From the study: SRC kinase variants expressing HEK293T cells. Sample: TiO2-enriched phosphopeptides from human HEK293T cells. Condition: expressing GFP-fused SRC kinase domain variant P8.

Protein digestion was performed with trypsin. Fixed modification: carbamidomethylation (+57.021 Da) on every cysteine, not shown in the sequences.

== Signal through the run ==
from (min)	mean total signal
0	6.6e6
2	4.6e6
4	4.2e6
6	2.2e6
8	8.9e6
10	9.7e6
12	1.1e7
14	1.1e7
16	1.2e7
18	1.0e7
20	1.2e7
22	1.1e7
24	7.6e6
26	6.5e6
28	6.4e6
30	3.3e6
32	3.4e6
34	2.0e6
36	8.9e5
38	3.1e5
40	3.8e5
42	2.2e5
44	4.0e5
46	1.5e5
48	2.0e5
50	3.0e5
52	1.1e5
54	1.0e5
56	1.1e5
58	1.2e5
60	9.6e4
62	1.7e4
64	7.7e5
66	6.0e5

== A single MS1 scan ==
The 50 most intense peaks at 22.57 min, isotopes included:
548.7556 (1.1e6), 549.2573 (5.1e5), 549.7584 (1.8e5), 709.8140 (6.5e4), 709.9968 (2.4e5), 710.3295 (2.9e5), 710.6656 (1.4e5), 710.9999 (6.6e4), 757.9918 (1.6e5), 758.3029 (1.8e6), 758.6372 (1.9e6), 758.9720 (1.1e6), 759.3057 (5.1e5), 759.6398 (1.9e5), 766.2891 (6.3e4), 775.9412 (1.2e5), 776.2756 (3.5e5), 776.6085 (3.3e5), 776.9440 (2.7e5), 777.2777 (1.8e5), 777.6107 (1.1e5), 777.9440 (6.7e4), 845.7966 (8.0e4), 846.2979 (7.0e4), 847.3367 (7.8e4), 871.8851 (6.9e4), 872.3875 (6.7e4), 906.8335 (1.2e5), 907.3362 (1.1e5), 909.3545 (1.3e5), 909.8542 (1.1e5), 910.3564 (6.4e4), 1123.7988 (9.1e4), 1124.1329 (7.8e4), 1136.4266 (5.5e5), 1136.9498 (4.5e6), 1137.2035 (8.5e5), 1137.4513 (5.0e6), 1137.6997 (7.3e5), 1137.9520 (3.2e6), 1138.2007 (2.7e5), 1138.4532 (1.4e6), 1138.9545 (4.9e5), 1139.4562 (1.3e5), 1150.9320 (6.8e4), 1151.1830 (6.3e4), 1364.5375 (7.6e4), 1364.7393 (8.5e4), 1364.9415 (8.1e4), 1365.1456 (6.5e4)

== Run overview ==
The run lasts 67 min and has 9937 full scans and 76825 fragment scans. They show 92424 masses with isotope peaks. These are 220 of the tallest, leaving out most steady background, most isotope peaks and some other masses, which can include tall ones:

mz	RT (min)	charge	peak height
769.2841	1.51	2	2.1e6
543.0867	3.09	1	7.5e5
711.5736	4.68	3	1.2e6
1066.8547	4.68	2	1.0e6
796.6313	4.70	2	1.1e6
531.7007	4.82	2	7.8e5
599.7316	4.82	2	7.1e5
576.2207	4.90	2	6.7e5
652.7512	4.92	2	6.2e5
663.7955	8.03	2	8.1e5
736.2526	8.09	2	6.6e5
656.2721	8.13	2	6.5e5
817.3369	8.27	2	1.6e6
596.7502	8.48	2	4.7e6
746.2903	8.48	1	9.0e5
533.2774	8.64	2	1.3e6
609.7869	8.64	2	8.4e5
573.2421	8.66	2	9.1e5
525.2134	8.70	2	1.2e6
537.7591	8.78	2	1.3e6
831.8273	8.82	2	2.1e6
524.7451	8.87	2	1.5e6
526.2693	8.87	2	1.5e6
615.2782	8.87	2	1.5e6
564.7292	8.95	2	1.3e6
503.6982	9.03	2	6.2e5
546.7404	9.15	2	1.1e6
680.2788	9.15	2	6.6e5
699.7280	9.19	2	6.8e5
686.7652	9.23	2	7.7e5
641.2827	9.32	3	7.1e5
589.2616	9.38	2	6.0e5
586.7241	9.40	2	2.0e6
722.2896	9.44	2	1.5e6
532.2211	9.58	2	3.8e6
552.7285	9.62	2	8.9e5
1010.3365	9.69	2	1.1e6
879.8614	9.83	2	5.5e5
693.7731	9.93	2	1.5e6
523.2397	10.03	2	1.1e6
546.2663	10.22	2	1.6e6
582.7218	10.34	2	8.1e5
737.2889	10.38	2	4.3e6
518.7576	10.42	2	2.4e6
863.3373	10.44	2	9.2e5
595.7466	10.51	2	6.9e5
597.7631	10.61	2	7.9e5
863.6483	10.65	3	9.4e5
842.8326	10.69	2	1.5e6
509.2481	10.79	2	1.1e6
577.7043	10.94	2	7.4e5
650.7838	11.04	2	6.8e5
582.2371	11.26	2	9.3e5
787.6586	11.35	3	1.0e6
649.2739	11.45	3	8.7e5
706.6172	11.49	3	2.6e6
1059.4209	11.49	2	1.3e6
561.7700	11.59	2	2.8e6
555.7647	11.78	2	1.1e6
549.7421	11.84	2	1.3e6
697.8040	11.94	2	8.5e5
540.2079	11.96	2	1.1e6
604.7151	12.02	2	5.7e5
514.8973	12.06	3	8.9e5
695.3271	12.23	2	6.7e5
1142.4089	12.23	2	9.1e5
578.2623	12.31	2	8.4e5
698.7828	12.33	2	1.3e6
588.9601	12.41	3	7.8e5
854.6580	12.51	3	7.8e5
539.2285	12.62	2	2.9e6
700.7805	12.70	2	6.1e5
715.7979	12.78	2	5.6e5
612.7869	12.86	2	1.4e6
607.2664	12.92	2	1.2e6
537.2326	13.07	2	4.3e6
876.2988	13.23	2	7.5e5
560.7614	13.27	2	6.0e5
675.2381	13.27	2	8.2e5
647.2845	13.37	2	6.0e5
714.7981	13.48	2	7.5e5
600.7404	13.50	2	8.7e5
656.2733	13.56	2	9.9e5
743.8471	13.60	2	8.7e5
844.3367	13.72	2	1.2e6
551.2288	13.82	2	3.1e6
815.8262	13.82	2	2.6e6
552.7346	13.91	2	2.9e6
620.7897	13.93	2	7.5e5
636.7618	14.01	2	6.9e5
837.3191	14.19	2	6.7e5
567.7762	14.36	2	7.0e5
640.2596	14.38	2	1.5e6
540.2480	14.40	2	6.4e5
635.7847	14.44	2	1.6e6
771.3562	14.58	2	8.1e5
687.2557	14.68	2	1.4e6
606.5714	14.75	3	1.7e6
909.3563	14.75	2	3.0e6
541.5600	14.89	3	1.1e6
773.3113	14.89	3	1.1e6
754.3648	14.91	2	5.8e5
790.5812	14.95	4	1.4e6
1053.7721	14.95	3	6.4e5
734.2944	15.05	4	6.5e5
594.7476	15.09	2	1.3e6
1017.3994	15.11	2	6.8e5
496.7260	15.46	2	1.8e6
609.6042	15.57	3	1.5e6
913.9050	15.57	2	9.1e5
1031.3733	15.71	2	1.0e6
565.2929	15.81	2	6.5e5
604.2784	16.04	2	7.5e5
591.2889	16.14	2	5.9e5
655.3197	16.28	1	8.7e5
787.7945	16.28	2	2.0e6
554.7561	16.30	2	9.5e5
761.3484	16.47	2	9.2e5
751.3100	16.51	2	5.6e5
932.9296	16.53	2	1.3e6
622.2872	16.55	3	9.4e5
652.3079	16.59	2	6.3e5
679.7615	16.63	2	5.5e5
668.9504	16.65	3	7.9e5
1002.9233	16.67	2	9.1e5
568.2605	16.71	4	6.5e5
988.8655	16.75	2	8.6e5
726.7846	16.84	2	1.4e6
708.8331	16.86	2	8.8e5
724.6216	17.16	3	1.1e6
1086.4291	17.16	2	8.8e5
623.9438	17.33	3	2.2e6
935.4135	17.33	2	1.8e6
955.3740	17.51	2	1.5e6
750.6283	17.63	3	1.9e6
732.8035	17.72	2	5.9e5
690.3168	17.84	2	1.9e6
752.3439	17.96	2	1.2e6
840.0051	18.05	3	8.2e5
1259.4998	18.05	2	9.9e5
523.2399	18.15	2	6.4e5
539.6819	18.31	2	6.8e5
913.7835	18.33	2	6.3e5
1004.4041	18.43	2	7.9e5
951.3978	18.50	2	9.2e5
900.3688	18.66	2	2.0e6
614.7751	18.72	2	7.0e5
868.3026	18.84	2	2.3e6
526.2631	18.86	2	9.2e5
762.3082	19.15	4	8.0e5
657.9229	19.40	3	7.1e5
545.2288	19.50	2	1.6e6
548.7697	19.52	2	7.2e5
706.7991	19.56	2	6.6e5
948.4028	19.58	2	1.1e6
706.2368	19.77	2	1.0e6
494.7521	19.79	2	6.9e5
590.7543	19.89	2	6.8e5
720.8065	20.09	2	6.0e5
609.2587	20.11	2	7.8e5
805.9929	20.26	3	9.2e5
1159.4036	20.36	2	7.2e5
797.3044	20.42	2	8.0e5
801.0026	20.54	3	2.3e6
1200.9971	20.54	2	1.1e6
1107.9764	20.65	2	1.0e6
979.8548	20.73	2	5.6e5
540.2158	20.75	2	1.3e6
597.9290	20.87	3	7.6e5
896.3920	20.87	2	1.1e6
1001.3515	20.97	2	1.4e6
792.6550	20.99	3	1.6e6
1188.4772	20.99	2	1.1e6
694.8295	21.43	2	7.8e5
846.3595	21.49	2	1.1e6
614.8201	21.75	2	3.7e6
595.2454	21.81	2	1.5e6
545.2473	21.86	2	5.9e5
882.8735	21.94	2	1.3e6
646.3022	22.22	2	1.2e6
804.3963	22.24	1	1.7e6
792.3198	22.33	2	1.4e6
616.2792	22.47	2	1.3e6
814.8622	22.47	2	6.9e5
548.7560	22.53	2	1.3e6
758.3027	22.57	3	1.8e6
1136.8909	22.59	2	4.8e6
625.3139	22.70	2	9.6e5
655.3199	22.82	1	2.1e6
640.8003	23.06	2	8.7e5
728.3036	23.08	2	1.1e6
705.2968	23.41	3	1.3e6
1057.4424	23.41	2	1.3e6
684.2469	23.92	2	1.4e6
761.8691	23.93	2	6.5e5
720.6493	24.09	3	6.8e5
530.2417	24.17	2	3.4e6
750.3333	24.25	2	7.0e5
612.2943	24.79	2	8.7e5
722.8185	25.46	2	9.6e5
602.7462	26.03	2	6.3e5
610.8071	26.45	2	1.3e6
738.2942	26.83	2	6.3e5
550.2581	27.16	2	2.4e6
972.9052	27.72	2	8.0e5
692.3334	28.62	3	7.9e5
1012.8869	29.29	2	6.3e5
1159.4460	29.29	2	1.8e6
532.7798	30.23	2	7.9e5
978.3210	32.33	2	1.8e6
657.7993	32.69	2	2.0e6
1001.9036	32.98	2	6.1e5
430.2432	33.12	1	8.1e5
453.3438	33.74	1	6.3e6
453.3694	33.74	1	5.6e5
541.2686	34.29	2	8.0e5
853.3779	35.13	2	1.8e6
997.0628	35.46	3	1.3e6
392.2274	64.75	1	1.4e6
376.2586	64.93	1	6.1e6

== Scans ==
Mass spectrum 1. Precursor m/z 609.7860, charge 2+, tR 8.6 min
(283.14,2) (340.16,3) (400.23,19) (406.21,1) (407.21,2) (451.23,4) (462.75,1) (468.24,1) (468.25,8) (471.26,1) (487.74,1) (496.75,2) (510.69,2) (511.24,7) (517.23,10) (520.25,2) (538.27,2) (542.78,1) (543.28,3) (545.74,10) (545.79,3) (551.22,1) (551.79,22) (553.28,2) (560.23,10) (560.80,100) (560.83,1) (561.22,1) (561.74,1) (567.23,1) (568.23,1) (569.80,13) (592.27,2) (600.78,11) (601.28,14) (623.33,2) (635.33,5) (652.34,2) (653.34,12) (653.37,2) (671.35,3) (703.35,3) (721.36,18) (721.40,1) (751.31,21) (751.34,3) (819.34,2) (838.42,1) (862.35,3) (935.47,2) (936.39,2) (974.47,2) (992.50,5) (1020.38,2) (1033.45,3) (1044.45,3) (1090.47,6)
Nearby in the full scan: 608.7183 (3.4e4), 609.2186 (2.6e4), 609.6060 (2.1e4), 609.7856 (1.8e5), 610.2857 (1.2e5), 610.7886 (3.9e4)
Best hit: KGPGQPSS[Phospho]PQR
How sure: confident
Could also be: none
Source protein: CD2 antigen cytoplasmic tail-binding protein 2 (CD2BP2, O95400)
Assigned peaks:
prec-H3PO4²⁺: 560.80
y(6): 751.31
y(3): 400.23
b(8)-H3PO4: 721.36
prec-NH3²⁺: 601.28
y(6)-H3PO4: 653.34
prec-H2O²⁺: 600.78
y(9)²⁺: 517.23
y(10)²⁺: 545.74
b(5): 468.25
y(10): 1090.47
y(10)-H3PO4: 992.50
b(5)-NH3: 451.23
GPGQ internal: 340.16
y(9): 1033.45
y(7)-NH3: 862.35
b(10): 1044.45
y(8): 936.39
y(10)-H3PO4²⁺: 496.75
b(8): 819.34
y(9)-H3PO4: 935.47
PGQ internal: 283.14
b(7): 652.34
y(8)-H3PO4: 838.42
y(4): 567.23
y(9)-H3PO4²⁺: 468.24

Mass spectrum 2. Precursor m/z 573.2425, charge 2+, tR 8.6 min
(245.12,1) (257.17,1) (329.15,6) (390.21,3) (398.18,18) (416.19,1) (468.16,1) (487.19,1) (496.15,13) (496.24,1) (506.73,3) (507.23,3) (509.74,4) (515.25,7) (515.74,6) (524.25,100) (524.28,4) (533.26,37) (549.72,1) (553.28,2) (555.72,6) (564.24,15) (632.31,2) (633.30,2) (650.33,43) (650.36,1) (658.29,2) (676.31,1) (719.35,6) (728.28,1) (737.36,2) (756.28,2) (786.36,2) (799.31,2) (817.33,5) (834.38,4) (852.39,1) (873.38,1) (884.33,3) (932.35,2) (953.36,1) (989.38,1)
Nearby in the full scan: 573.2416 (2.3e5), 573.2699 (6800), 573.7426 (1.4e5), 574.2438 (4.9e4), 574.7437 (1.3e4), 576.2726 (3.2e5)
Best hit: GRDS[Phospho]PYQSR
How sure: confident
Could also be: none
Source protein: Serine/arginine-rich splicing factor 9 (SRSF9, Q13242)
Assigned peaks:
prec-H3PO4²⁺: 524.25
y(5): 650.33
b(4)-H3PO4: 398.18
prec-H2O²⁺: 564.24
b(4): 496.15
y(6)-H3PO4: 719.35
b(3): 329.15
y(6): 817.33
y(7)-H3PO4: 834.38
b(7): 884.33
y(3): 390.21
b(6)-H3PO4: 658.29
y(7): 932.35
b(6): 756.28
y(5)-NH3: 633.30
b(7)-H3PO4: 786.36
y(6)-H2O: 799.31
y(5)-H2O: 632.31
y(4): 553.28
b(8)-H2O: 953.36
a(4): 468.16
b(8)-H3PO4: 873.38
a(6): 728.28
y(2)-NH3: 245.12

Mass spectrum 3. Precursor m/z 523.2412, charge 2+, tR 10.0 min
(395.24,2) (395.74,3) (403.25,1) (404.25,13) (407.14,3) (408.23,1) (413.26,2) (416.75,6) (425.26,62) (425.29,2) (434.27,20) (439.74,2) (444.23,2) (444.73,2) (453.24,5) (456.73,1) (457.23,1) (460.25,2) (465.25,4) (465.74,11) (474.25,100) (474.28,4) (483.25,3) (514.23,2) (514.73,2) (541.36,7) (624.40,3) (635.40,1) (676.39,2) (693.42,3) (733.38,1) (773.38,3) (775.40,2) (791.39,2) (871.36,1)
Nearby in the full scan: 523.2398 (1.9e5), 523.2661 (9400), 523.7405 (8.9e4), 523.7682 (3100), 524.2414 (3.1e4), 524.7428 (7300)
Best hit: S[Phospho]RT[Phospho]PLRR
How sure: confident
Could also be: none
Source protein: Protein SON (SON, P18583)
Assigned peaks:
prec-H3PO4²⁺: 474.25
y(4): 541.36
b(3)-H3PO4: 407.14
y(5)-H3PO4: 624.40
b(6)-H3PO4: 773.38
prec-NH3²⁺: 514.73
prec-H2O²⁺: 514.23
y(6)²⁺: 439.74
b(6): 871.36

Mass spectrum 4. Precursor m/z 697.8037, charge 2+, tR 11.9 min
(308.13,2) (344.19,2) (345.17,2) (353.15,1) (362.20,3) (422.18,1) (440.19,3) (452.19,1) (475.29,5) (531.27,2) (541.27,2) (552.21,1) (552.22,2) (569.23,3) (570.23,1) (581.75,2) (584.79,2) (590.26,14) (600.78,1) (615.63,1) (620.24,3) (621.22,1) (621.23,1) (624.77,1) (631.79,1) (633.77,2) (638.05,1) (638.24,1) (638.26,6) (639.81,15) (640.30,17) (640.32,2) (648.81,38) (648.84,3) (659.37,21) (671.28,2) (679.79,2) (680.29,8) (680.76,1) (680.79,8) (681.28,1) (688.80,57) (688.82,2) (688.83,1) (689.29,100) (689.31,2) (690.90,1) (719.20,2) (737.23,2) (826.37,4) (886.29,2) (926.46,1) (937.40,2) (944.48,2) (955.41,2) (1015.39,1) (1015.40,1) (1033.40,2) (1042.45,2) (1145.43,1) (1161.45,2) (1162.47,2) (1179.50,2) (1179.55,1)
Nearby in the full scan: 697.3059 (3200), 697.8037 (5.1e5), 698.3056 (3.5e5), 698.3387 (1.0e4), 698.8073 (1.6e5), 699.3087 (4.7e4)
Best hit: QSHSES[Phospho]PSLQSK
How sure: confident
Could also be: none
Source protein: Serine/arginine repetitive matrix protein 2 (SRRM2, Q9UQ35)
Assigned peaks:
prec-NH3²⁺: 689.29
prec-H2O²⁺: 688.80
prec-H3PO4²⁺: 648.81
y(6): 659.37
y(10)²⁺: 590.26
b(6)-H3PO4: 638.26
y(4): 475.29
y(7): 826.37
y(3): 362.20
b(4): 440.19
b(5): 569.23
y(9)-H3PO4: 944.48
y(11)²⁺: 633.77
b(10): 1161.45
y(10)-NH3: 1162.47
y(8)-H2O: 937.40
y(8): 955.41
b(9): 1033.40
b(6)-NH3: 719.20
y(10)-NH3²⁺: 581.75
y(11)-H3PO4²⁺: 584.79
y(10)-H3PO4²⁺: 541.27
y(3)-H2O: 344.19
y(3)-NH3: 345.17
y(9): 1042.45
y(10): 1179.50
y(11)-H2O²⁺: 624.77
b(5)-NH3: 552.21
b(4)-H2O: 422.18
b(3): 353.15
b(9)-H2O: 1015.39

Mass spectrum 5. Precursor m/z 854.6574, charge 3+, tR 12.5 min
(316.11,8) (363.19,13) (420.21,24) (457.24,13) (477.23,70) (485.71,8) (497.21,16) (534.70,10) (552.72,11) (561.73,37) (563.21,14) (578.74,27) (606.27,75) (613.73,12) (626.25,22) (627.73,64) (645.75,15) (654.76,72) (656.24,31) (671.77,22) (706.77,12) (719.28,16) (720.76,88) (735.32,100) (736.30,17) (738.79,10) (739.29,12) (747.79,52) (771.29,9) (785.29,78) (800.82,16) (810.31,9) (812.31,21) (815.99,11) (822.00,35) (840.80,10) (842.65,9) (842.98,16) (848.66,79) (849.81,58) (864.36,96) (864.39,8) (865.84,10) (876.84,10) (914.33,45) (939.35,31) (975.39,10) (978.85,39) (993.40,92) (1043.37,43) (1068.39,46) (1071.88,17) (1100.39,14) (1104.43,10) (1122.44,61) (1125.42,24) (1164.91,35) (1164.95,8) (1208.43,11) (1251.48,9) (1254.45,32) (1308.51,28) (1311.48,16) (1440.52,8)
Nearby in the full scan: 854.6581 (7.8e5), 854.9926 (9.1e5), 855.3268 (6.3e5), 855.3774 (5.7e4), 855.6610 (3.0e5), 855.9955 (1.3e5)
Best hit: KAEQGS[Phospho]EEEGEGEEEEEEGGESK
How sure: confident
Could also be: none
Source protein: ATP-binding cassette sub-family F member 1 (ABCF1, Q8NE71)
Assigned peaks:
y(7): 735.32
y(8): 864.36
y(9): 993.40
b(13)²⁺: 720.76
prec-H2O³⁺: 848.66
b(14)²⁺: 785.29
y(6): 606.27
y(12)²⁺: 654.76
y(5): 477.23
b(11)²⁺: 627.73
y(10): 1122.44
b(15)²⁺: 849.81
y(14)²⁺: 747.79
b(9): 1068.39
b(16)²⁺: 914.33
b(18)²⁺: 1043.37
b(17)²⁺: 978.85
y(10)²⁺: 561.73
b(21)²⁺: 1164.91
prec-H3PO4³⁺: 822.00
b(11): 1254.45
b(8): 939.35
b(12)²⁺: 656.24
y(12): 1308.51
b(11)-H3PO4²⁺: 578.74
b(10): 1125.42
y(4): 420.21
b(13)-H3PO4²⁺: 671.77
y(11)²⁺: 626.25
y(15)²⁺: 812.31
b(19)²⁺: 1071.88
b(14)-H3PO4²⁺: 736.30
b(12): 1311.48
y(9)²⁺: 497.21
b(15)-H3PO4²⁺: 800.82
y(13)²⁺: 719.28
y(12)-H2O²⁺: 645.75
b(20)²⁺: 1100.39
b(10)²⁺: 563.21
b(4): 457.24
y(3): 363.19
y(14)-NH3²⁺: 739.29
b(22)²⁺: 1208.43
y(10)-H2O²⁺: 552.72
y(14)-H2O²⁺: 738.79
b(9)²⁺: 534.70
y(10)-H2O: 1104.43
y(16)²⁺: 876.84
y(9)-H2O: 975.39
b(15)-H2O²⁺: 840.80
y(11): 1251.48
b(7): 810.31
b(9)-H3PO4²⁺: 485.71
b(13): 1440.52

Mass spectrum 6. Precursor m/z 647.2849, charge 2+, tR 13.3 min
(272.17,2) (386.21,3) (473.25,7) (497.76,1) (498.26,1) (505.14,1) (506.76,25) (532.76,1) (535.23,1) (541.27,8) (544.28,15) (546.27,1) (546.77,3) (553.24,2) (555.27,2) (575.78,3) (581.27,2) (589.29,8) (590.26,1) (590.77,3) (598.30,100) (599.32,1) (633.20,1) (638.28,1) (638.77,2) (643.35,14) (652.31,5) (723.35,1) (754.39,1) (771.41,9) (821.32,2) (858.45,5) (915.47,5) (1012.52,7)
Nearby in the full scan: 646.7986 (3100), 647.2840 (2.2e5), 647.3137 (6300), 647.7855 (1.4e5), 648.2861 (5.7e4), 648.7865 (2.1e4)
Best hit: NS[Phospho]PGSQVASNPR
How sure: confident
Could also be: none
Source protein: 5'-3' exoribonuclease 2 (XRN2, Q9H0D6)
Assigned peaks:
prec-H3PO4²⁺: 598.30
y(10)²⁺: 506.76
y(5): 544.28
y(6): 643.35
y(7): 771.41
y(11)-H3PO4²⁺: 541.27
y(4): 473.25
y(10): 1012.52
y(8): 858.45
y(9): 915.47
b(7)-H3PO4: 652.31
y(3): 386.21
b(6)-H3PO4: 553.24
prec-NH3²⁺: 638.77
y(2): 272.17
b(8): 821.32
b(5)-H2O: 505.14
y(10)-H2O²⁺: 497.76
y(7)-NH3: 754.39
prec-H2O²⁺: 638.28
y(11)²⁺: 590.26
b(6)-H2O: 633.20
b(8)-H3PO4: 723.35

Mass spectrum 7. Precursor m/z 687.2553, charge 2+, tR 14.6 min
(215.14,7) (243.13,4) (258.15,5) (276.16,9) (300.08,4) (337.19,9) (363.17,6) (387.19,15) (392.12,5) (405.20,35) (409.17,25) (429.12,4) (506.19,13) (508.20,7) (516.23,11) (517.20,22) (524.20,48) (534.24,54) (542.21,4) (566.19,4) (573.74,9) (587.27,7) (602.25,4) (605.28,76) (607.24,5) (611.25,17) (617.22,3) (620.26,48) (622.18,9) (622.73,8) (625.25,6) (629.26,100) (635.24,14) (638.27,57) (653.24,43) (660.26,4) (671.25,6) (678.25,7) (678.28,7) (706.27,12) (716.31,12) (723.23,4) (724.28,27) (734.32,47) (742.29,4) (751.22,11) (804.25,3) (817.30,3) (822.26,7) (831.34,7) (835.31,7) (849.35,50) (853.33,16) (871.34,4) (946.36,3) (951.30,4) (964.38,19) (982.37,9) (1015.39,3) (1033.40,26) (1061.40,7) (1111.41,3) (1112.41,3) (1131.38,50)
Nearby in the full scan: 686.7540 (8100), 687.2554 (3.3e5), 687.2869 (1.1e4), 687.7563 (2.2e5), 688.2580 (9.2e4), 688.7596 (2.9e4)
Best hit: EIS[Phospho]DDEAEEEK
How sure: confident
Could also be: none
Source protein: Heat shock protein HSP 90-beta (HSP90AB1, P08238) (or a close relative)
Assigned peaks:
y(5): 605.28
prec-H3PO4²⁺: 638.27
y(4): 534.24
y(7): 849.35
y(9): 1131.38
y(6): 734.32
y(3): 405.20
y(9)-H3PO4: 1033.40
y(9)-H3PO4²⁺: 517.20
y(8): 964.38
y(3)-H2O: 387.19
y(6)-H2O: 716.31
y(4)-H2O: 516.23
b(6)-H2O: 751.22
b(5)-H2O: 622.18
y(10)-H3PO4²⁺: 573.74
y(2): 276.16
y(10)²⁺: 622.73
b(7)-H2O: 822.26
a(2): 215.14
prec-H2O²⁺: 678.25
y(5)-H2O: 587.27
y(7)-H2O: 831.34
b(6)-H3PO4: 671.25
y(2)-H2O: 258.15
b(3)-H2O: 392.12
b(8)-H3PO4: 871.34
b(8)-H2O: 951.30
b(2): 243.13
b(7)-H3PO4: 742.29
b(5)-H3PO4: 542.21
y(9)²⁺: 566.19
y(8)-H2O: 946.36

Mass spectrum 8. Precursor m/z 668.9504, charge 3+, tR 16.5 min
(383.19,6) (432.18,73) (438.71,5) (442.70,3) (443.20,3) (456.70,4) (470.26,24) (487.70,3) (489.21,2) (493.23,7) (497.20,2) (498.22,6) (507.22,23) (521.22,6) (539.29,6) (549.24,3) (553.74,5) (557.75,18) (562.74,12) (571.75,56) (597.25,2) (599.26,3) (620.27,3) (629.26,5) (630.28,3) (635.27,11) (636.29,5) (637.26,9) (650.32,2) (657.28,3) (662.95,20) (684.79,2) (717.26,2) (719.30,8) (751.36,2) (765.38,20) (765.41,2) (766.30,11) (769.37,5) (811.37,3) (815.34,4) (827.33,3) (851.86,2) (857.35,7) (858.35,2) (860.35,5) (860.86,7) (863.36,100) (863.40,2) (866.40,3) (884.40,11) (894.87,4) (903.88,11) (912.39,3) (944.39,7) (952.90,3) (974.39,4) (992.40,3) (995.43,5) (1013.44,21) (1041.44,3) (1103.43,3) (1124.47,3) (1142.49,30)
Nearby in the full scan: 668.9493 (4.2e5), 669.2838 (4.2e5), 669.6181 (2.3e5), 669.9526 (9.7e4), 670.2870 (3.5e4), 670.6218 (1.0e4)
Best hit: TPSPKEEDEEPES[Phospho]PPEK
How sure: confident
Could also be: none
Source protein: Nuclear ubiquitous casein and cyclin-dependent kinase substrate 1 (NUCKS1, Q9H1E3)
Assigned peaks:
y(7): 863.36
y(7)²⁺: 432.18
b(10)²⁺: 571.75
b(10): 1142.49
y(4): 470.26
b(9)²⁺: 507.22
b(9): 1013.44
prec-H2O³⁺: 662.95
y(7)-H3PO4: 765.38
b(10)-H2O²⁺: 562.74
y(6): 766.30
y(15)²⁺: 903.88
b(8): 884.40
y(16)³⁺: 635.27
y(5): 637.26
b(13)-H3PO4²⁺: 719.30
y(14)²⁺ isotope: 860.86
b(9)-H2O²⁺: 498.22
y(5)-H3PO4: 539.29
b(4): 383.19
b(9)-H2O: 995.43
prec-H3PO4³⁺: 636.29
b(7): 769.37
y(14)²⁺: 860.35
y(8)-H2O: 974.39
y(15)-H2O²⁺: 894.87
y(8): 992.40
b(11)²⁺: 620.27
b(8)²⁺ isotope: 443.20
b(8)-H2O: 866.40
y(9)-H2O: 1103.43
b(8)²⁺: 442.70
y(8)-H2O²⁺: 487.70
b(10)-H2O: 1124.47
PKEED internal: 599.26
y(14)-H3PO4²⁺: 811.37
b(12)²⁺: 684.79
b(7)-H2O: 751.36

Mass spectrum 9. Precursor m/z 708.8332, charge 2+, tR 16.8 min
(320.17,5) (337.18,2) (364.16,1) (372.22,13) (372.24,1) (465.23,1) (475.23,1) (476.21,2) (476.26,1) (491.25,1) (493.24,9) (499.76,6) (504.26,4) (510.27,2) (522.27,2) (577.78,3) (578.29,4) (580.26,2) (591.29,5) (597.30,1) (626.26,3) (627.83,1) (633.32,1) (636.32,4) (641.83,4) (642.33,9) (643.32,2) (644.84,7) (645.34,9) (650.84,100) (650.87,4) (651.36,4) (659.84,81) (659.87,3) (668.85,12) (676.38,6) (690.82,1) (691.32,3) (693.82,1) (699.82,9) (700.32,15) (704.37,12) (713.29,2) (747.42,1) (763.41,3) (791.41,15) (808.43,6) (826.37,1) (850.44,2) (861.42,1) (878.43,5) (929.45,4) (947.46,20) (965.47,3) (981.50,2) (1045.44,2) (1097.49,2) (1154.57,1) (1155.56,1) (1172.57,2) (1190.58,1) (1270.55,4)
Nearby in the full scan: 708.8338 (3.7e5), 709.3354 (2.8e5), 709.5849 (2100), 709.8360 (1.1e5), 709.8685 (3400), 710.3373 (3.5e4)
Best hit: RYPSSISSS[Phospho]PQK
How sure: confident
Could also be: none
Source protein: Ubiquitin-associated protein 2-like (UBAP2L, Q14157)
Assigned peaks:
prec-H3PO4²⁺: 659.84
b(9)-H3PO4: 947.46
b(7): 791.41
prec-NH3²⁺: 700.32
y(3): 372.22
b(6): 704.37
prec-H2O²⁺: 699.82
a(6): 676.38
b(5): 591.29
b(2): 320.17
b(8): 878.43
b(4): 504.26
b(11): 1270.55
a(7): 763.41
y(5): 626.26
b(11)-H3PO4: 1172.57
y(10): 1097.49
y(6): 713.29
b(9): 1045.44
a(8): 850.44
a(4): 476.26
y(7): 826.37

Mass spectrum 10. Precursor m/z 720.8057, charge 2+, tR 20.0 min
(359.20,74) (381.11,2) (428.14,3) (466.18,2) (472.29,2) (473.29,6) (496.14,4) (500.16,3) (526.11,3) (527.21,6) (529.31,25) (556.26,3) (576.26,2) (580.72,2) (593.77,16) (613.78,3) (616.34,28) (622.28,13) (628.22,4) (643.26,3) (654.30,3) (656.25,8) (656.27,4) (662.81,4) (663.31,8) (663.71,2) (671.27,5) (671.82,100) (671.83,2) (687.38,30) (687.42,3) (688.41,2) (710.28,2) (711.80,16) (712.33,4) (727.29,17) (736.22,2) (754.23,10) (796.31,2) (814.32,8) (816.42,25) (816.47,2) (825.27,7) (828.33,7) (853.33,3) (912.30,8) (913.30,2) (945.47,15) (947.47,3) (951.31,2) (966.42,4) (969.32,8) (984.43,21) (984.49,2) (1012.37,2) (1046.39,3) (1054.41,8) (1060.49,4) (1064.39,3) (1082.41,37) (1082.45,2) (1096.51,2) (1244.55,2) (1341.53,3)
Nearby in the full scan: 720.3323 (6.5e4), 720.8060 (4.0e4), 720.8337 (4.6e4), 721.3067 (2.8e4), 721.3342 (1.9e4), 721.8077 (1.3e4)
Best hit: VGGS[Phospho]DEEASGIPSR
How sure: confident
Could also be: none
Source protein: Suppressor of SWI4 1 homolog (PPAN, Q9NQ55)
Assigned peaks:
prec-H3PO4²⁺: 671.82
y(3): 359.20
b(11): 1082.41
y(7): 687.38
y(6): 616.34
y(5): 529.31
y(8): 816.42
b(11)-H3PO4: 984.43
b(8)-H3PO4: 727.29
prec-H2O²⁺: 711.80
y(12)-H3PO4²⁺: 593.77
y(9): 945.47
y(13)-H3PO4²⁺: 622.28
b(7): 754.23
b(9): 912.30
b(10): 969.32
b(7)-H3PO4: 656.25
a(11): 1054.41
b(9)-H3PO4: 814.32
b(8): 825.27
b(6)-H3PO4: 527.21
y(13)²⁺: 671.27
y(10): 1060.49
b(5): 496.14
b(11)-H2O: 1064.39
y(13): 1341.53
y(4): 472.29
b(10)-H2O: 951.31
b(4): 381.11
b(7)-H2O: 736.22

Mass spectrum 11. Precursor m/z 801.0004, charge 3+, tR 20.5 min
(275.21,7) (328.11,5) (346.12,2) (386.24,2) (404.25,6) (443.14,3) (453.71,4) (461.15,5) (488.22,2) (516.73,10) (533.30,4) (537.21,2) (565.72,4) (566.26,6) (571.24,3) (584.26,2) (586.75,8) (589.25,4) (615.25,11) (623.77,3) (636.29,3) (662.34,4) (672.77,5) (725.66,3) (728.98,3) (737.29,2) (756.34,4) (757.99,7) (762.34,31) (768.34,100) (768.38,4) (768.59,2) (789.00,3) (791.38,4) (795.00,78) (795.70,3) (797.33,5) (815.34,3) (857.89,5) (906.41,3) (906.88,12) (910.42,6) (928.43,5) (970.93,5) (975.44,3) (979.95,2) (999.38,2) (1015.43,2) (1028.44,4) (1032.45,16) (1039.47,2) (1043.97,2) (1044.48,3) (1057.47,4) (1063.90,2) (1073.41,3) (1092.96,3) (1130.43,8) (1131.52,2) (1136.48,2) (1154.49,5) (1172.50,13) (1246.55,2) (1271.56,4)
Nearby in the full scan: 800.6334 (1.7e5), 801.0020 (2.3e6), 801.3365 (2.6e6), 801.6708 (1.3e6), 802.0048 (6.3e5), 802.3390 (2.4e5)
Best hit: ESEDKPEIEDVGS[Phospho]DEEEEKK
How sure: confident
Could also be: none
Source protein: Heat shock protein HSP 90-alpha (HSP90AA1, P07900)
Assigned peaks:
prec-H3PO4³⁺: 768.34
prec-H2O³⁺: 795.00
y(9)-H3PO4: 1032.45
b(10): 1172.50
y(15)²⁺: 906.88
y(10)²⁺: 615.25
y(9)-H3PO4²⁺: 516.73
b(10)²⁺: 586.75
y(9): 1130.43
y(2): 275.21
y(10)-H3PO4²⁺: 566.26
b(8)-H2O: 910.42
y(3): 404.25
y(11)²⁺: 672.77
b(10)-H2O: 1154.49
y(15)-H3PO4²⁺: 857.89
y(16)²⁺: 970.93
b(4): 461.15
b(7)-H2O: 797.33
b(8): 928.43
b(3)-H2O: 328.11
b(9): 1057.47
y(4): 533.30
y(5): 662.34
y(6): 791.38
y(7)²⁺: 453.71
y(17)²⁺: 1028.44
b(5): 589.25
y(9)²⁺: 565.72
b(11): 1271.56
y(11)-H3PO4²⁺: 623.77
y(18)²⁺: 1092.96
y(8): 1073.41
b(5)-H2O: 571.24
y(18)-H3PO4²⁺ isotope: 1044.48
b(4)-H2O: 443.14
y(8)-H3PO4: 975.44
y(18)³⁺: 728.98
b(11)²⁺: 636.29
y(7): 906.41
b(7): 815.34
y(10)-H3PO4: 1131.52
y(8)²⁺: 537.21
y(8)-H3PO4²⁺: 488.22
y(12)²⁺: 737.29
b(3): 346.12
b(9)-H2O: 1039.47
y(19)²⁺: 1136.48
y(11)-H3PO4: 1246.55
PEIED internal: 584.26
y(18)-H3PO4²⁺: 1043.97
b(18)²⁺: 1063.90
b(17)²⁺: 999.38
y(3)-H2O: 386.24

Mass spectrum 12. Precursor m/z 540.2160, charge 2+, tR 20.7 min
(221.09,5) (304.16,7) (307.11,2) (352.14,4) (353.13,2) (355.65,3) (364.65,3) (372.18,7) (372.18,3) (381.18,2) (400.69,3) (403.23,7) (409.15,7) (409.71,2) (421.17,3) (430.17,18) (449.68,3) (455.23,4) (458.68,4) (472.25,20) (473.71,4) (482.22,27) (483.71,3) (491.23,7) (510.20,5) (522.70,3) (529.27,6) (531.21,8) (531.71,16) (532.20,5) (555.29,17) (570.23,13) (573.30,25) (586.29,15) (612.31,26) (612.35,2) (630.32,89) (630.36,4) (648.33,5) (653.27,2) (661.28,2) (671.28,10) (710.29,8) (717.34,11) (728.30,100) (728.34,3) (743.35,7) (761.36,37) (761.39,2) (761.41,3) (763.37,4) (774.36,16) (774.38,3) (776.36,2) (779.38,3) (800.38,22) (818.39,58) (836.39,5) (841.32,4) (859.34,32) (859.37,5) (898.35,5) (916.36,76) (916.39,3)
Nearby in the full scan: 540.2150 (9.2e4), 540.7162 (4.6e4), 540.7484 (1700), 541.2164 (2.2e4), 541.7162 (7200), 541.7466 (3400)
Best hit: YGMGTS[Phospho]VER
How sure: confident
Could also be: none
Source protein: Pyruvate dehydrogenase E1 component subunit alpha, somatic form, mitochondrial (PDHA1, P08559)
Assigned peaks:
y(6): 728.30
y(6)-H3PO4: 630.32
y(8): 916.36
y(8)-H3PO4: 818.39
y(7)-H3PO4: 761.36
y(7): 859.34
y(5)-H3PO4: 573.30
y(4)-H3PO4: 472.25
y(7)²⁺: 430.17
prec-NH3²⁺: 531.71
y(4): 570.23
y(5): 671.28
y(6)-H2O: 710.29
prec-H2O²⁺: 531.21
y(3): 403.23
y(2): 304.16
b(4): 409.15
prec-H3PO4²⁺: 491.23
y(8)-H2O: 898.35
b(2): 221.09
b(5): 510.20
y(7)-H2O: 841.32
b(3): 352.14
y(8)²⁺: 458.68
y(6)²⁺: 364.65
y(7)-H2O²⁺: 421.17
y(8)-H2O²⁺: 449.68
y(6)-H2O²⁺: 355.65
y(7)-H3PO4²⁺: 381.18
y(5)-H2O: 653.27

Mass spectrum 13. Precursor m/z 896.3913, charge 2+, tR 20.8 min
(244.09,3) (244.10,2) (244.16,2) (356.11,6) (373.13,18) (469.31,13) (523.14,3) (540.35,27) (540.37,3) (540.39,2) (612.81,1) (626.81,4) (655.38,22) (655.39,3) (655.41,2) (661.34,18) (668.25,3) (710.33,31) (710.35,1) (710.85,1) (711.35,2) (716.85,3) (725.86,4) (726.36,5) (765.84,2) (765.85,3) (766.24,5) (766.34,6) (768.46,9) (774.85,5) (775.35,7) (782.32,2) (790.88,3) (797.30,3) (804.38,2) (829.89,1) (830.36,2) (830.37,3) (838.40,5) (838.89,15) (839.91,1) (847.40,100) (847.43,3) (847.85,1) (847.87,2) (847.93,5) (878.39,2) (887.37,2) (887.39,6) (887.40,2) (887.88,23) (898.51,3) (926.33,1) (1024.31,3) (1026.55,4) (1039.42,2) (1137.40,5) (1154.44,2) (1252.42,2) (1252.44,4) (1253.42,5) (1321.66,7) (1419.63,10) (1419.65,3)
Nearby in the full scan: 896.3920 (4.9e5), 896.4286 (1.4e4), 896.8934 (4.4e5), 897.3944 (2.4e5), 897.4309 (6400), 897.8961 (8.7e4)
Best hit: NEEPS[Phospho]EEEIDAPKPK
How sure: confident
Could also be: none
Source protein: Nucleolar RNA helicase 2 (DDX21, Q9NR30)
Assigned peaks:
prec-H3PO4²⁺: 847.40
y(12)²⁺: 710.33
y(5): 540.35
prec-NH3²⁺: 887.88
y(6): 655.38
y(12)-H3PO4²⁺: 661.34
b(3): 373.13
y(4): 469.31
y(12): 1419.63
y(7): 768.46
y(12)-H3PO4: 1321.66
y(13)²⁺ isotope: 775.35
prec-H2O²⁺: 887.39
b(3)-NH3: 356.11
b(9): 1137.40
b(6): 766.24
y(13)²⁺: 774.85
y(13)-H3PO4²⁺ isotope: 726.36
y(13)-H3PO4²⁺: 725.86
y(9): 1026.55
b(7)-H3PO4: 797.30
EEPS[Phospho] internal: 523.14
b(8): 1024.31
b(6)-H3PO4: 668.25
b(2): 244.09
y(13)-H2O²⁺: 765.84
b(10): 1252.42
b(9)-H3PO4: 1039.42
b(10)-H3PO4: 1154.44
y(14)-H2O²⁺: 830.36
y(11)-H3PO4²⁺: 612.81

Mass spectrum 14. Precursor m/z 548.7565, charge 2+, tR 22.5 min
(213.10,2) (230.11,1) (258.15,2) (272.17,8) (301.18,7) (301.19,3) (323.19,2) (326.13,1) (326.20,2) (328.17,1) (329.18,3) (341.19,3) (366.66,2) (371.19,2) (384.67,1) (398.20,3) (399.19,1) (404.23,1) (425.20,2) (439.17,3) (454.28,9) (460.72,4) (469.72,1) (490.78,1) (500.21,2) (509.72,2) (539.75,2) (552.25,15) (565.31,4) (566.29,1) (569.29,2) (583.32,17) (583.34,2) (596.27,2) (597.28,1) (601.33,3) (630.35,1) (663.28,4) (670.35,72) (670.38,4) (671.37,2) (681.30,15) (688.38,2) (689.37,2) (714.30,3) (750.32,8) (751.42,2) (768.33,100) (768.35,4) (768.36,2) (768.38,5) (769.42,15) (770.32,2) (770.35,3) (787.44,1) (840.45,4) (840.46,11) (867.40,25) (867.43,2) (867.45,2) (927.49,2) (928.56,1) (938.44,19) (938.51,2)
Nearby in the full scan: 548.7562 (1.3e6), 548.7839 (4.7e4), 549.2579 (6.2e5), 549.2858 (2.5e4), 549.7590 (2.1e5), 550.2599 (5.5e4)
Best hit: ASAVSELS[Phospho]PR
How sure: confident
Could also be: none
Source protein: Thyroid hormone receptor-associated protein 3 (THRAP3, Q9Y2W1)
Assigned peaks:
y(6): 768.33
y(6)-H3PO4: 670.35
y(7): 867.40
y(8): 938.44
y(5)-H3PO4: 583.32
y(7)-H3PO4: 769.42
y(5): 681.30
y(4): 552.25
y(8)-H3PO4: 840.46
y(4)-H3PO4: 454.28
y(6)-H2O: 750.32
y(2): 272.17
y(5)-H2O: 663.28
y(8)-H2O²⁺: 460.72
y(3): 439.17
y(3)-H3PO4: 341.19
b(4): 329.18
b(5)-H2O: 398.20
SAV internal: 258.15
prec-H2O²⁺: 539.75
y(9)-H3PO4: 927.49
y(7)-H2O²⁺: 425.20
y(6)²⁺: 384.67
y(8)²⁺: 469.72
b(3): 230.11

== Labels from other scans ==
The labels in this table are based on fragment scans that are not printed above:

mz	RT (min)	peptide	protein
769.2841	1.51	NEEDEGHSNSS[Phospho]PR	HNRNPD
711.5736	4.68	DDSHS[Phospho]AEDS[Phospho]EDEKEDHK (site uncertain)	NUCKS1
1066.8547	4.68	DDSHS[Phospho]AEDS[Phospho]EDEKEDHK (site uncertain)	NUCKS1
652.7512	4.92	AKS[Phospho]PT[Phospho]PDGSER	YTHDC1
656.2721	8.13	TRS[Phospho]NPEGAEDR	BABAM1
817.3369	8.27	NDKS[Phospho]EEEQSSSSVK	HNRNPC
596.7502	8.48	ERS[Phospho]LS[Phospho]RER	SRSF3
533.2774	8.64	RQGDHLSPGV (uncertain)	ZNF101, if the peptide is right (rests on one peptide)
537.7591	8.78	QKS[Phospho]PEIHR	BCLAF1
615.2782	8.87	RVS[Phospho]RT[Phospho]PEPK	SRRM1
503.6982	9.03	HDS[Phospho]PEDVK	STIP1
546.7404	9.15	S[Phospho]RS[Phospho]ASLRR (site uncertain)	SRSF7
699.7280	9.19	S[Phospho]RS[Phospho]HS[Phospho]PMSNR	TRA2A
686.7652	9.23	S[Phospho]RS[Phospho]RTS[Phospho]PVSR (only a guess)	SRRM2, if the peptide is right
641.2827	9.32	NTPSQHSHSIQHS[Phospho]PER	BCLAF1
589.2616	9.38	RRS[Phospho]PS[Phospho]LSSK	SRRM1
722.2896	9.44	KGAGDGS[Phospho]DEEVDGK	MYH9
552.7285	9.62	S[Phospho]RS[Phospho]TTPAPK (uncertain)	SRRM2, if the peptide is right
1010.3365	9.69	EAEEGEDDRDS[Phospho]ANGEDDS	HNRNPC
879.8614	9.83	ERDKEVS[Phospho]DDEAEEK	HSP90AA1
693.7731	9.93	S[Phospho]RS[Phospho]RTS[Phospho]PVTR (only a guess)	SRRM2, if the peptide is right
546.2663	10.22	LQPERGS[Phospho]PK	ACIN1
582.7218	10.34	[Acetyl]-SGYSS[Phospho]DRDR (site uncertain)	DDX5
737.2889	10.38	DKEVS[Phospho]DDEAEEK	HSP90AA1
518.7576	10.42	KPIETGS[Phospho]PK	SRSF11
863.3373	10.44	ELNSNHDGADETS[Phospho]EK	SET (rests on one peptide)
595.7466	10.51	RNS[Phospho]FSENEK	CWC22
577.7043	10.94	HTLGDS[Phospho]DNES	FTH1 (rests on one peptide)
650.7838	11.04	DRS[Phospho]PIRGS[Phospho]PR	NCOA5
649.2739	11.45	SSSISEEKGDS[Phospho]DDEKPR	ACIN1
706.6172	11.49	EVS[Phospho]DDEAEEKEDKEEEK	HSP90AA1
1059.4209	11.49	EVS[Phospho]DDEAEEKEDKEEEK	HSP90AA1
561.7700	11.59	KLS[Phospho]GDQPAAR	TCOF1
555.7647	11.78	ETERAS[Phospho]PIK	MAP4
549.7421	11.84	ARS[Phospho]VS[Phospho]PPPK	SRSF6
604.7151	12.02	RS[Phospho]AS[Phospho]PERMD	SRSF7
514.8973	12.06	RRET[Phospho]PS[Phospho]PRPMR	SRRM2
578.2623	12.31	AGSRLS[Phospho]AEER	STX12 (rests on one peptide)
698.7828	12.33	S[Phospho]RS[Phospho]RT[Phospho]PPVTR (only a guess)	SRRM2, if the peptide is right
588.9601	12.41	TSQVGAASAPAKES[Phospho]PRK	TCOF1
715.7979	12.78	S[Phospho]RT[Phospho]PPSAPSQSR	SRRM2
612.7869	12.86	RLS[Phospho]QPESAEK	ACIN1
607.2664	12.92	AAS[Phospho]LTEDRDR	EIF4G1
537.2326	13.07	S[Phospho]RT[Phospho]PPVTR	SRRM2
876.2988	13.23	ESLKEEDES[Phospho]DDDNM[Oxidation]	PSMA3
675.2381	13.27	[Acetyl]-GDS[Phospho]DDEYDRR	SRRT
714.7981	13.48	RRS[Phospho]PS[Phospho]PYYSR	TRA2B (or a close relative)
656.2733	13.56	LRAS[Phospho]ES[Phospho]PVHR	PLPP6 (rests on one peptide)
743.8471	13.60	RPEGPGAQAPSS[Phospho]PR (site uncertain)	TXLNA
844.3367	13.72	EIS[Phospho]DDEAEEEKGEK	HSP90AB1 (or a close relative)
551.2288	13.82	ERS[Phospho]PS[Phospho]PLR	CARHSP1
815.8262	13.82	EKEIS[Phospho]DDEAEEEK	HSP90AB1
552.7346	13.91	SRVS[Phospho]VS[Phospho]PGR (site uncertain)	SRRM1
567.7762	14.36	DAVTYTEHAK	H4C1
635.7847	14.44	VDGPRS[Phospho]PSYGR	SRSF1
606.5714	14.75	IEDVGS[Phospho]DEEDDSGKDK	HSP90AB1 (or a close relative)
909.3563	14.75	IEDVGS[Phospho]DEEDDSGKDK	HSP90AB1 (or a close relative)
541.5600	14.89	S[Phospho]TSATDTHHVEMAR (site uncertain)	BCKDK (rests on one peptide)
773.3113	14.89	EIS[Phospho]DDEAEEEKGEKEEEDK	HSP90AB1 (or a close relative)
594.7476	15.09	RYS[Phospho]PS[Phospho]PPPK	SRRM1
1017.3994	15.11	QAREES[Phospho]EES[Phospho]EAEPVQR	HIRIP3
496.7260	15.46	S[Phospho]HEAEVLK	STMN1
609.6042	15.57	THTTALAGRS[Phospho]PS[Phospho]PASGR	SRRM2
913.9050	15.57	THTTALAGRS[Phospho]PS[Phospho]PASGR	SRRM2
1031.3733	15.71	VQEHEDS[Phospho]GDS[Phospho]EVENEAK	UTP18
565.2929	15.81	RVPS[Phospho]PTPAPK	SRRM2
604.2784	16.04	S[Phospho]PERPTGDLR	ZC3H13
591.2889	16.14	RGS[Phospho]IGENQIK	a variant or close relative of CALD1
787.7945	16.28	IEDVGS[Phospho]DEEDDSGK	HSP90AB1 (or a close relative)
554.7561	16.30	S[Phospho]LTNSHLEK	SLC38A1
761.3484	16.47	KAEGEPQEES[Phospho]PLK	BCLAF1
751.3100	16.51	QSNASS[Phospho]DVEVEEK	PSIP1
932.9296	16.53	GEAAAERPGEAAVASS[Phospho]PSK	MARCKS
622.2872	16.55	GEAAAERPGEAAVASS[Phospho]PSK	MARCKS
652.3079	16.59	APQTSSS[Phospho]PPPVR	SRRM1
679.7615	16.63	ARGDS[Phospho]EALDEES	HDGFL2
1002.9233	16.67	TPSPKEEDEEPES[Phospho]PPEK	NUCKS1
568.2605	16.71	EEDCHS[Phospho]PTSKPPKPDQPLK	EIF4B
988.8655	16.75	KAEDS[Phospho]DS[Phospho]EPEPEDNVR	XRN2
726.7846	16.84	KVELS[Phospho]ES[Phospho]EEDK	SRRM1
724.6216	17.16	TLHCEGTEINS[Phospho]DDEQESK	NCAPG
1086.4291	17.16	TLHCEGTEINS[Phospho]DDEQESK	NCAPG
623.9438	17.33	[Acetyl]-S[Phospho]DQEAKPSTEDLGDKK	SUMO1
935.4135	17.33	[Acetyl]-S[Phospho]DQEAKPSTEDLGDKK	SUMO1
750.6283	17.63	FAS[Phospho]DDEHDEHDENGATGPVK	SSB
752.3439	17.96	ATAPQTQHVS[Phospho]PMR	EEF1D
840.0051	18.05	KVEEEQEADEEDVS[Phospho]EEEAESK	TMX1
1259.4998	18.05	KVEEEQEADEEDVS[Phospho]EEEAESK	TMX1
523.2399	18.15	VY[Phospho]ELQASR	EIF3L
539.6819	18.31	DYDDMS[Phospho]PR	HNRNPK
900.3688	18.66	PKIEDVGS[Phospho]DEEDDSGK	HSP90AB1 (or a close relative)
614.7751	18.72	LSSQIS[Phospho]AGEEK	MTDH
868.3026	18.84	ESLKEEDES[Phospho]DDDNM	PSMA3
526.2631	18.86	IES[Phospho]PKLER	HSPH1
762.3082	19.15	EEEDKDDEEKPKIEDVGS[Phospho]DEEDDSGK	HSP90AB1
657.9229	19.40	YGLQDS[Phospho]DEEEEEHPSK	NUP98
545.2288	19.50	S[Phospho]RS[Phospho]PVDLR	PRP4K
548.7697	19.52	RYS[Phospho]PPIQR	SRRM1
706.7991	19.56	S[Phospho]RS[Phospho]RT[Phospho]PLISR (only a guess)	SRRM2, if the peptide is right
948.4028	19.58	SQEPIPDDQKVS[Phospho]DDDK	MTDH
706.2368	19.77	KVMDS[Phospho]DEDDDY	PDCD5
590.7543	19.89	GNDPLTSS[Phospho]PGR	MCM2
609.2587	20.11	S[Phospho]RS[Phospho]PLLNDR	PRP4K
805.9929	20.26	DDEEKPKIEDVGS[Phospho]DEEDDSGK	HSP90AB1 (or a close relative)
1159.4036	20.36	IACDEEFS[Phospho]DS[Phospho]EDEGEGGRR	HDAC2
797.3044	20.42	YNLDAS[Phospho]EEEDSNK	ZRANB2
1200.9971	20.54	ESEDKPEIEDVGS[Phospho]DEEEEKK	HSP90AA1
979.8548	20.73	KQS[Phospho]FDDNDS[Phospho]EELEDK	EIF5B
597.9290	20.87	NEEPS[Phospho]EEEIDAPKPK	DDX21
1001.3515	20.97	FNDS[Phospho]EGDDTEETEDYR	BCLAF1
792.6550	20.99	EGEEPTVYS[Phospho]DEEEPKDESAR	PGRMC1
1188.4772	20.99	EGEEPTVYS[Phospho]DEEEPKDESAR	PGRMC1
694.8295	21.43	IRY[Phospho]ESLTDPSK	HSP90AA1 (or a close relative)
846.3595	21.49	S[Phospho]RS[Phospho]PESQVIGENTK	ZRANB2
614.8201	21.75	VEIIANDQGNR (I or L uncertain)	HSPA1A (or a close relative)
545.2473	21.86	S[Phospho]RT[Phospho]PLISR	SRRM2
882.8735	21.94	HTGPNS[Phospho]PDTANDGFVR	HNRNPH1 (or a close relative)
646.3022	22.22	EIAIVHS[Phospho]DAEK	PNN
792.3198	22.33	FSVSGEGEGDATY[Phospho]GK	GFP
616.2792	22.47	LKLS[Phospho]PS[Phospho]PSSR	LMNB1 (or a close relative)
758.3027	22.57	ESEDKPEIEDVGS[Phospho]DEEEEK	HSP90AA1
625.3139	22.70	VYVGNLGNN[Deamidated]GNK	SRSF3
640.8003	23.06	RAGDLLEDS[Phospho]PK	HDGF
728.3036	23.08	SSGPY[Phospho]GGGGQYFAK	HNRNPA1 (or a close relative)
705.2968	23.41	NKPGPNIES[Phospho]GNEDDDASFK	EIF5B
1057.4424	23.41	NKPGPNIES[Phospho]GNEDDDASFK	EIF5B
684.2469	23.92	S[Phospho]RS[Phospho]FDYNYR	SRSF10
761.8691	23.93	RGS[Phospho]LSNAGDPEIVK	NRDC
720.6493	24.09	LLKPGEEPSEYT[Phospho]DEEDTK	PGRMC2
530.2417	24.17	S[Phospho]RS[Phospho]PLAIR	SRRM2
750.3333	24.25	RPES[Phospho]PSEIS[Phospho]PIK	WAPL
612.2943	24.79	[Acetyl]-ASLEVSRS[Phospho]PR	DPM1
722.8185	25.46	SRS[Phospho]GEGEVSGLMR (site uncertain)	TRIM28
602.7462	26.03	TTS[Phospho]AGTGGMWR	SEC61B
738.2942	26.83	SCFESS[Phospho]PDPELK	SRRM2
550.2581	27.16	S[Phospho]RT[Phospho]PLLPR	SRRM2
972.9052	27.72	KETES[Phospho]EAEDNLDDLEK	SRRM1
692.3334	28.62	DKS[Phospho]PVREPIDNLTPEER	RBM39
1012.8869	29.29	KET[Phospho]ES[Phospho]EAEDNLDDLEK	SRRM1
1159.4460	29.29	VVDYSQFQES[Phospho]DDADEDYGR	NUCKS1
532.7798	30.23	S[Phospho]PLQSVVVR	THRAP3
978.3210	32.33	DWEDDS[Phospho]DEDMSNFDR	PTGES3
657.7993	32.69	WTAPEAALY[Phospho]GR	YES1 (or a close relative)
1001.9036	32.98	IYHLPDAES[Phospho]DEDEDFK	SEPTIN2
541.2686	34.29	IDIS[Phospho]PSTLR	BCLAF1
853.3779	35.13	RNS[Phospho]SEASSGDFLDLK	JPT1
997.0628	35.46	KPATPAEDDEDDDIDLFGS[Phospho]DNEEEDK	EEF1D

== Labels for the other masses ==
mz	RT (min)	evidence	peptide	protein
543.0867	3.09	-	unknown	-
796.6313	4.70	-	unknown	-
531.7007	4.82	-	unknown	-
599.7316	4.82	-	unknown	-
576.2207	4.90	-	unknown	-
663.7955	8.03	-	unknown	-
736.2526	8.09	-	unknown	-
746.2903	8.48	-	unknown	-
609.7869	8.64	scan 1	KGPGQPSS[Phospho]PQR	CD2BP2
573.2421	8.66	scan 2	GRDS[Phospho]PYQSR	SRSF9
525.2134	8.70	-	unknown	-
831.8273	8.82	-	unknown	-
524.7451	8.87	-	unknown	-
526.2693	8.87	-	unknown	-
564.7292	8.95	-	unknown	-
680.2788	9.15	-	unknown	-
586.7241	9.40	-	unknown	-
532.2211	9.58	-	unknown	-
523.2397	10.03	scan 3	S[Phospho]RT[Phospho]PLRR	SON
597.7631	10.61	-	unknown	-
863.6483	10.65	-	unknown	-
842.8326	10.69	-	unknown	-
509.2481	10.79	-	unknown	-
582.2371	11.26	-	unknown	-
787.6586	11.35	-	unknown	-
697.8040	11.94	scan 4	QSHSES[Phospho]PSLQSK	SRRM2
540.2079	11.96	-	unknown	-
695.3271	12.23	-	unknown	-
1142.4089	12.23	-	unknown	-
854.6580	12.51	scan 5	KAEQGS[Phospho]EEEGEGEEEEEEGGESK	ABCF1
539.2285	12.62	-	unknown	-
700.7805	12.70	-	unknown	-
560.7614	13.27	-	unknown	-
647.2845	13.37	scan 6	NS[Phospho]PGSQVASNPR	XRN2
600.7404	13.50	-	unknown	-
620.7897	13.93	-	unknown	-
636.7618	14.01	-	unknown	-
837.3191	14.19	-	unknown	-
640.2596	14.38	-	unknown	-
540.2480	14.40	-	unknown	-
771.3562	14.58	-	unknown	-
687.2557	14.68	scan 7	EIS[Phospho]DDEAEEEK	HSP90AB1 (or a close relative)
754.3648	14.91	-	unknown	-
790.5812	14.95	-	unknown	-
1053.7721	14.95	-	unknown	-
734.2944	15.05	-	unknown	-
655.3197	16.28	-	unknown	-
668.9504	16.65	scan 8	TPSPKEEDEEPES[Phospho]PPEK	NUCKS1
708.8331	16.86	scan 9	RYPSSISSS[Phospho]PQK	UBAP2L
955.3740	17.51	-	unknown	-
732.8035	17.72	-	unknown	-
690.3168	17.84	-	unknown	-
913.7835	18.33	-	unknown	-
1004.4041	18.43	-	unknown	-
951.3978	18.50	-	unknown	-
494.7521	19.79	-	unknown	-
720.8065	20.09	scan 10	VGGS[Phospho]DEEASGIPSR	PPAN
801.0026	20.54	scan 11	ESEDKPEIEDVGS[Phospho]DEEEEKK	HSP90AA1
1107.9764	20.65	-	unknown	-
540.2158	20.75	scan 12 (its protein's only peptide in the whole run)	YGMGTS[Phospho]VER	PDHA1 (rests on one peptide)
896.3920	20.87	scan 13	NEEPS[Phospho]EEEIDAPKPK	DDX21
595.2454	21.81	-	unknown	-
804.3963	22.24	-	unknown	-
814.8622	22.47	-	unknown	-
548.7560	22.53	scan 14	ASAVSELS[Phospho]PR	THRAP3
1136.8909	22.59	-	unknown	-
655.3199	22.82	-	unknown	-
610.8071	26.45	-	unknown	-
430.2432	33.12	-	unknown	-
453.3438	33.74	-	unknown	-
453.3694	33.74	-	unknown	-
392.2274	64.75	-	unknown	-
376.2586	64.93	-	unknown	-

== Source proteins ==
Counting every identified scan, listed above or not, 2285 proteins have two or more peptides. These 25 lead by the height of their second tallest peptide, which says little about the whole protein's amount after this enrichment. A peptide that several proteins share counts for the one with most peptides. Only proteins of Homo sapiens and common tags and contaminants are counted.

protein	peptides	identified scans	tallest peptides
Heat shock protein HSP 90-alpha (HSP90AA1, P07900)	55	223	4.5e6 4.3e6 2.6e6
Serine/arginine repetitive matrix protein 2 (SRRM2, Q9UQ35)	121	567	4.3e6 3.4e6 2.4e6
Heat shock protein HSP 90-beta (HSP90AB1, P08238)	31	146	3.0e6 2.6e6 2.0e6
Calnexin (CANX, P27824)	12	149	2.8e6 1.6e6 9.8e5
Serine/arginine repetitive matrix protein 1 (SRRM1, Q8IYB3)	52	271	2.9e6 1.5e6 1.4e6
Bcl-2-associated transcription factor 1 (BCLAF1, Q9NYF8)	35	100	1.7e6 1.4e6 1.3e6
Apoptotic chromatin condensation inducer in the nucleus (ACIN1, Q9UKV3)	18	54	1.6e6 1.4e6 8.7e5
Nuclear ubiquitous casein and cyclin-dependent kinase substrate 1 (NUCKS1, Q9H1E3)	25	166	1.8e6 1.2e6 9.1e5
Elongation factor 1-delta (EEF1D, P29692)	23	82	1.3e6 1.2e6 2.7e4
Eukaryotic translation initiation factor 5B (EIF5B, O60841)	22	65	1.3e6 1.2e6 5.6e5
Heterogeneous nuclear ribonucleoproteins C1/C2 (HNRNPC, P07910)	24	100	1.6e6 1.1e6 5.4e5
Serine/arginine-rich splicing factor 3 (SRSF3, P84103)	4	14	4.7e6 9.6e5 3.6e4
CD2 antigen cytoplasmic tail-binding protein 2 (CD2BP2, O95400)	5	17	8.7e5 8.4e5 1.4e5
Zinc finger Ran-binding domain-containing protein 2 (ZRANB2, O95218)	13	46	8.6e5 8.0e5 3.4e5
Thyroid hormone receptor-associated protein 3 (THRAP3, Q9Y2W1)	23	84	1.3e6 7.9e5 3.6e5
Treacle protein (TCOF1, Q13428)	21	62	2.8e6 7.8e5 3.5e5
Serine/threonine-protein kinase PRP4 homolog (PRP4K, Q13523)	15	28	1.6e6 7.8e5 3.0e5
Protein LYRIC (MTDH, Q86UE4)	8	27	1.1e6 7.0e5 2.0e5
DNA replication licensing factor MCM2 (MCM2, P49736)	14	48	1.6e6 6.8e5 4.2e5
5'-3' exoribonuclease 2 (XRN2, Q9H0D6)	6	29	8.6e5 6.0e5 3.7e5
Serine/arginine-rich splicing factor 7 (SRSF7, Q16629)	8	15	1.1e6 5.7e5 8.5e4
Serine/arginine-rich splicing factor 1 (SRSF1, Q07955)	13	42	1.6e6 5.5e5 2.7e5
Pinin (PNN, Q9H307)	12	32	1.2e6 5.5e5 4.8e5
HIRA-interacting protein 3 (HIRIP3, Q9BW71)	20	75	6.8e5 5.3e5 1.6e5
Nucleolin (NCL, P19338)	22	60	5.5e5 4.9e5 1.8e5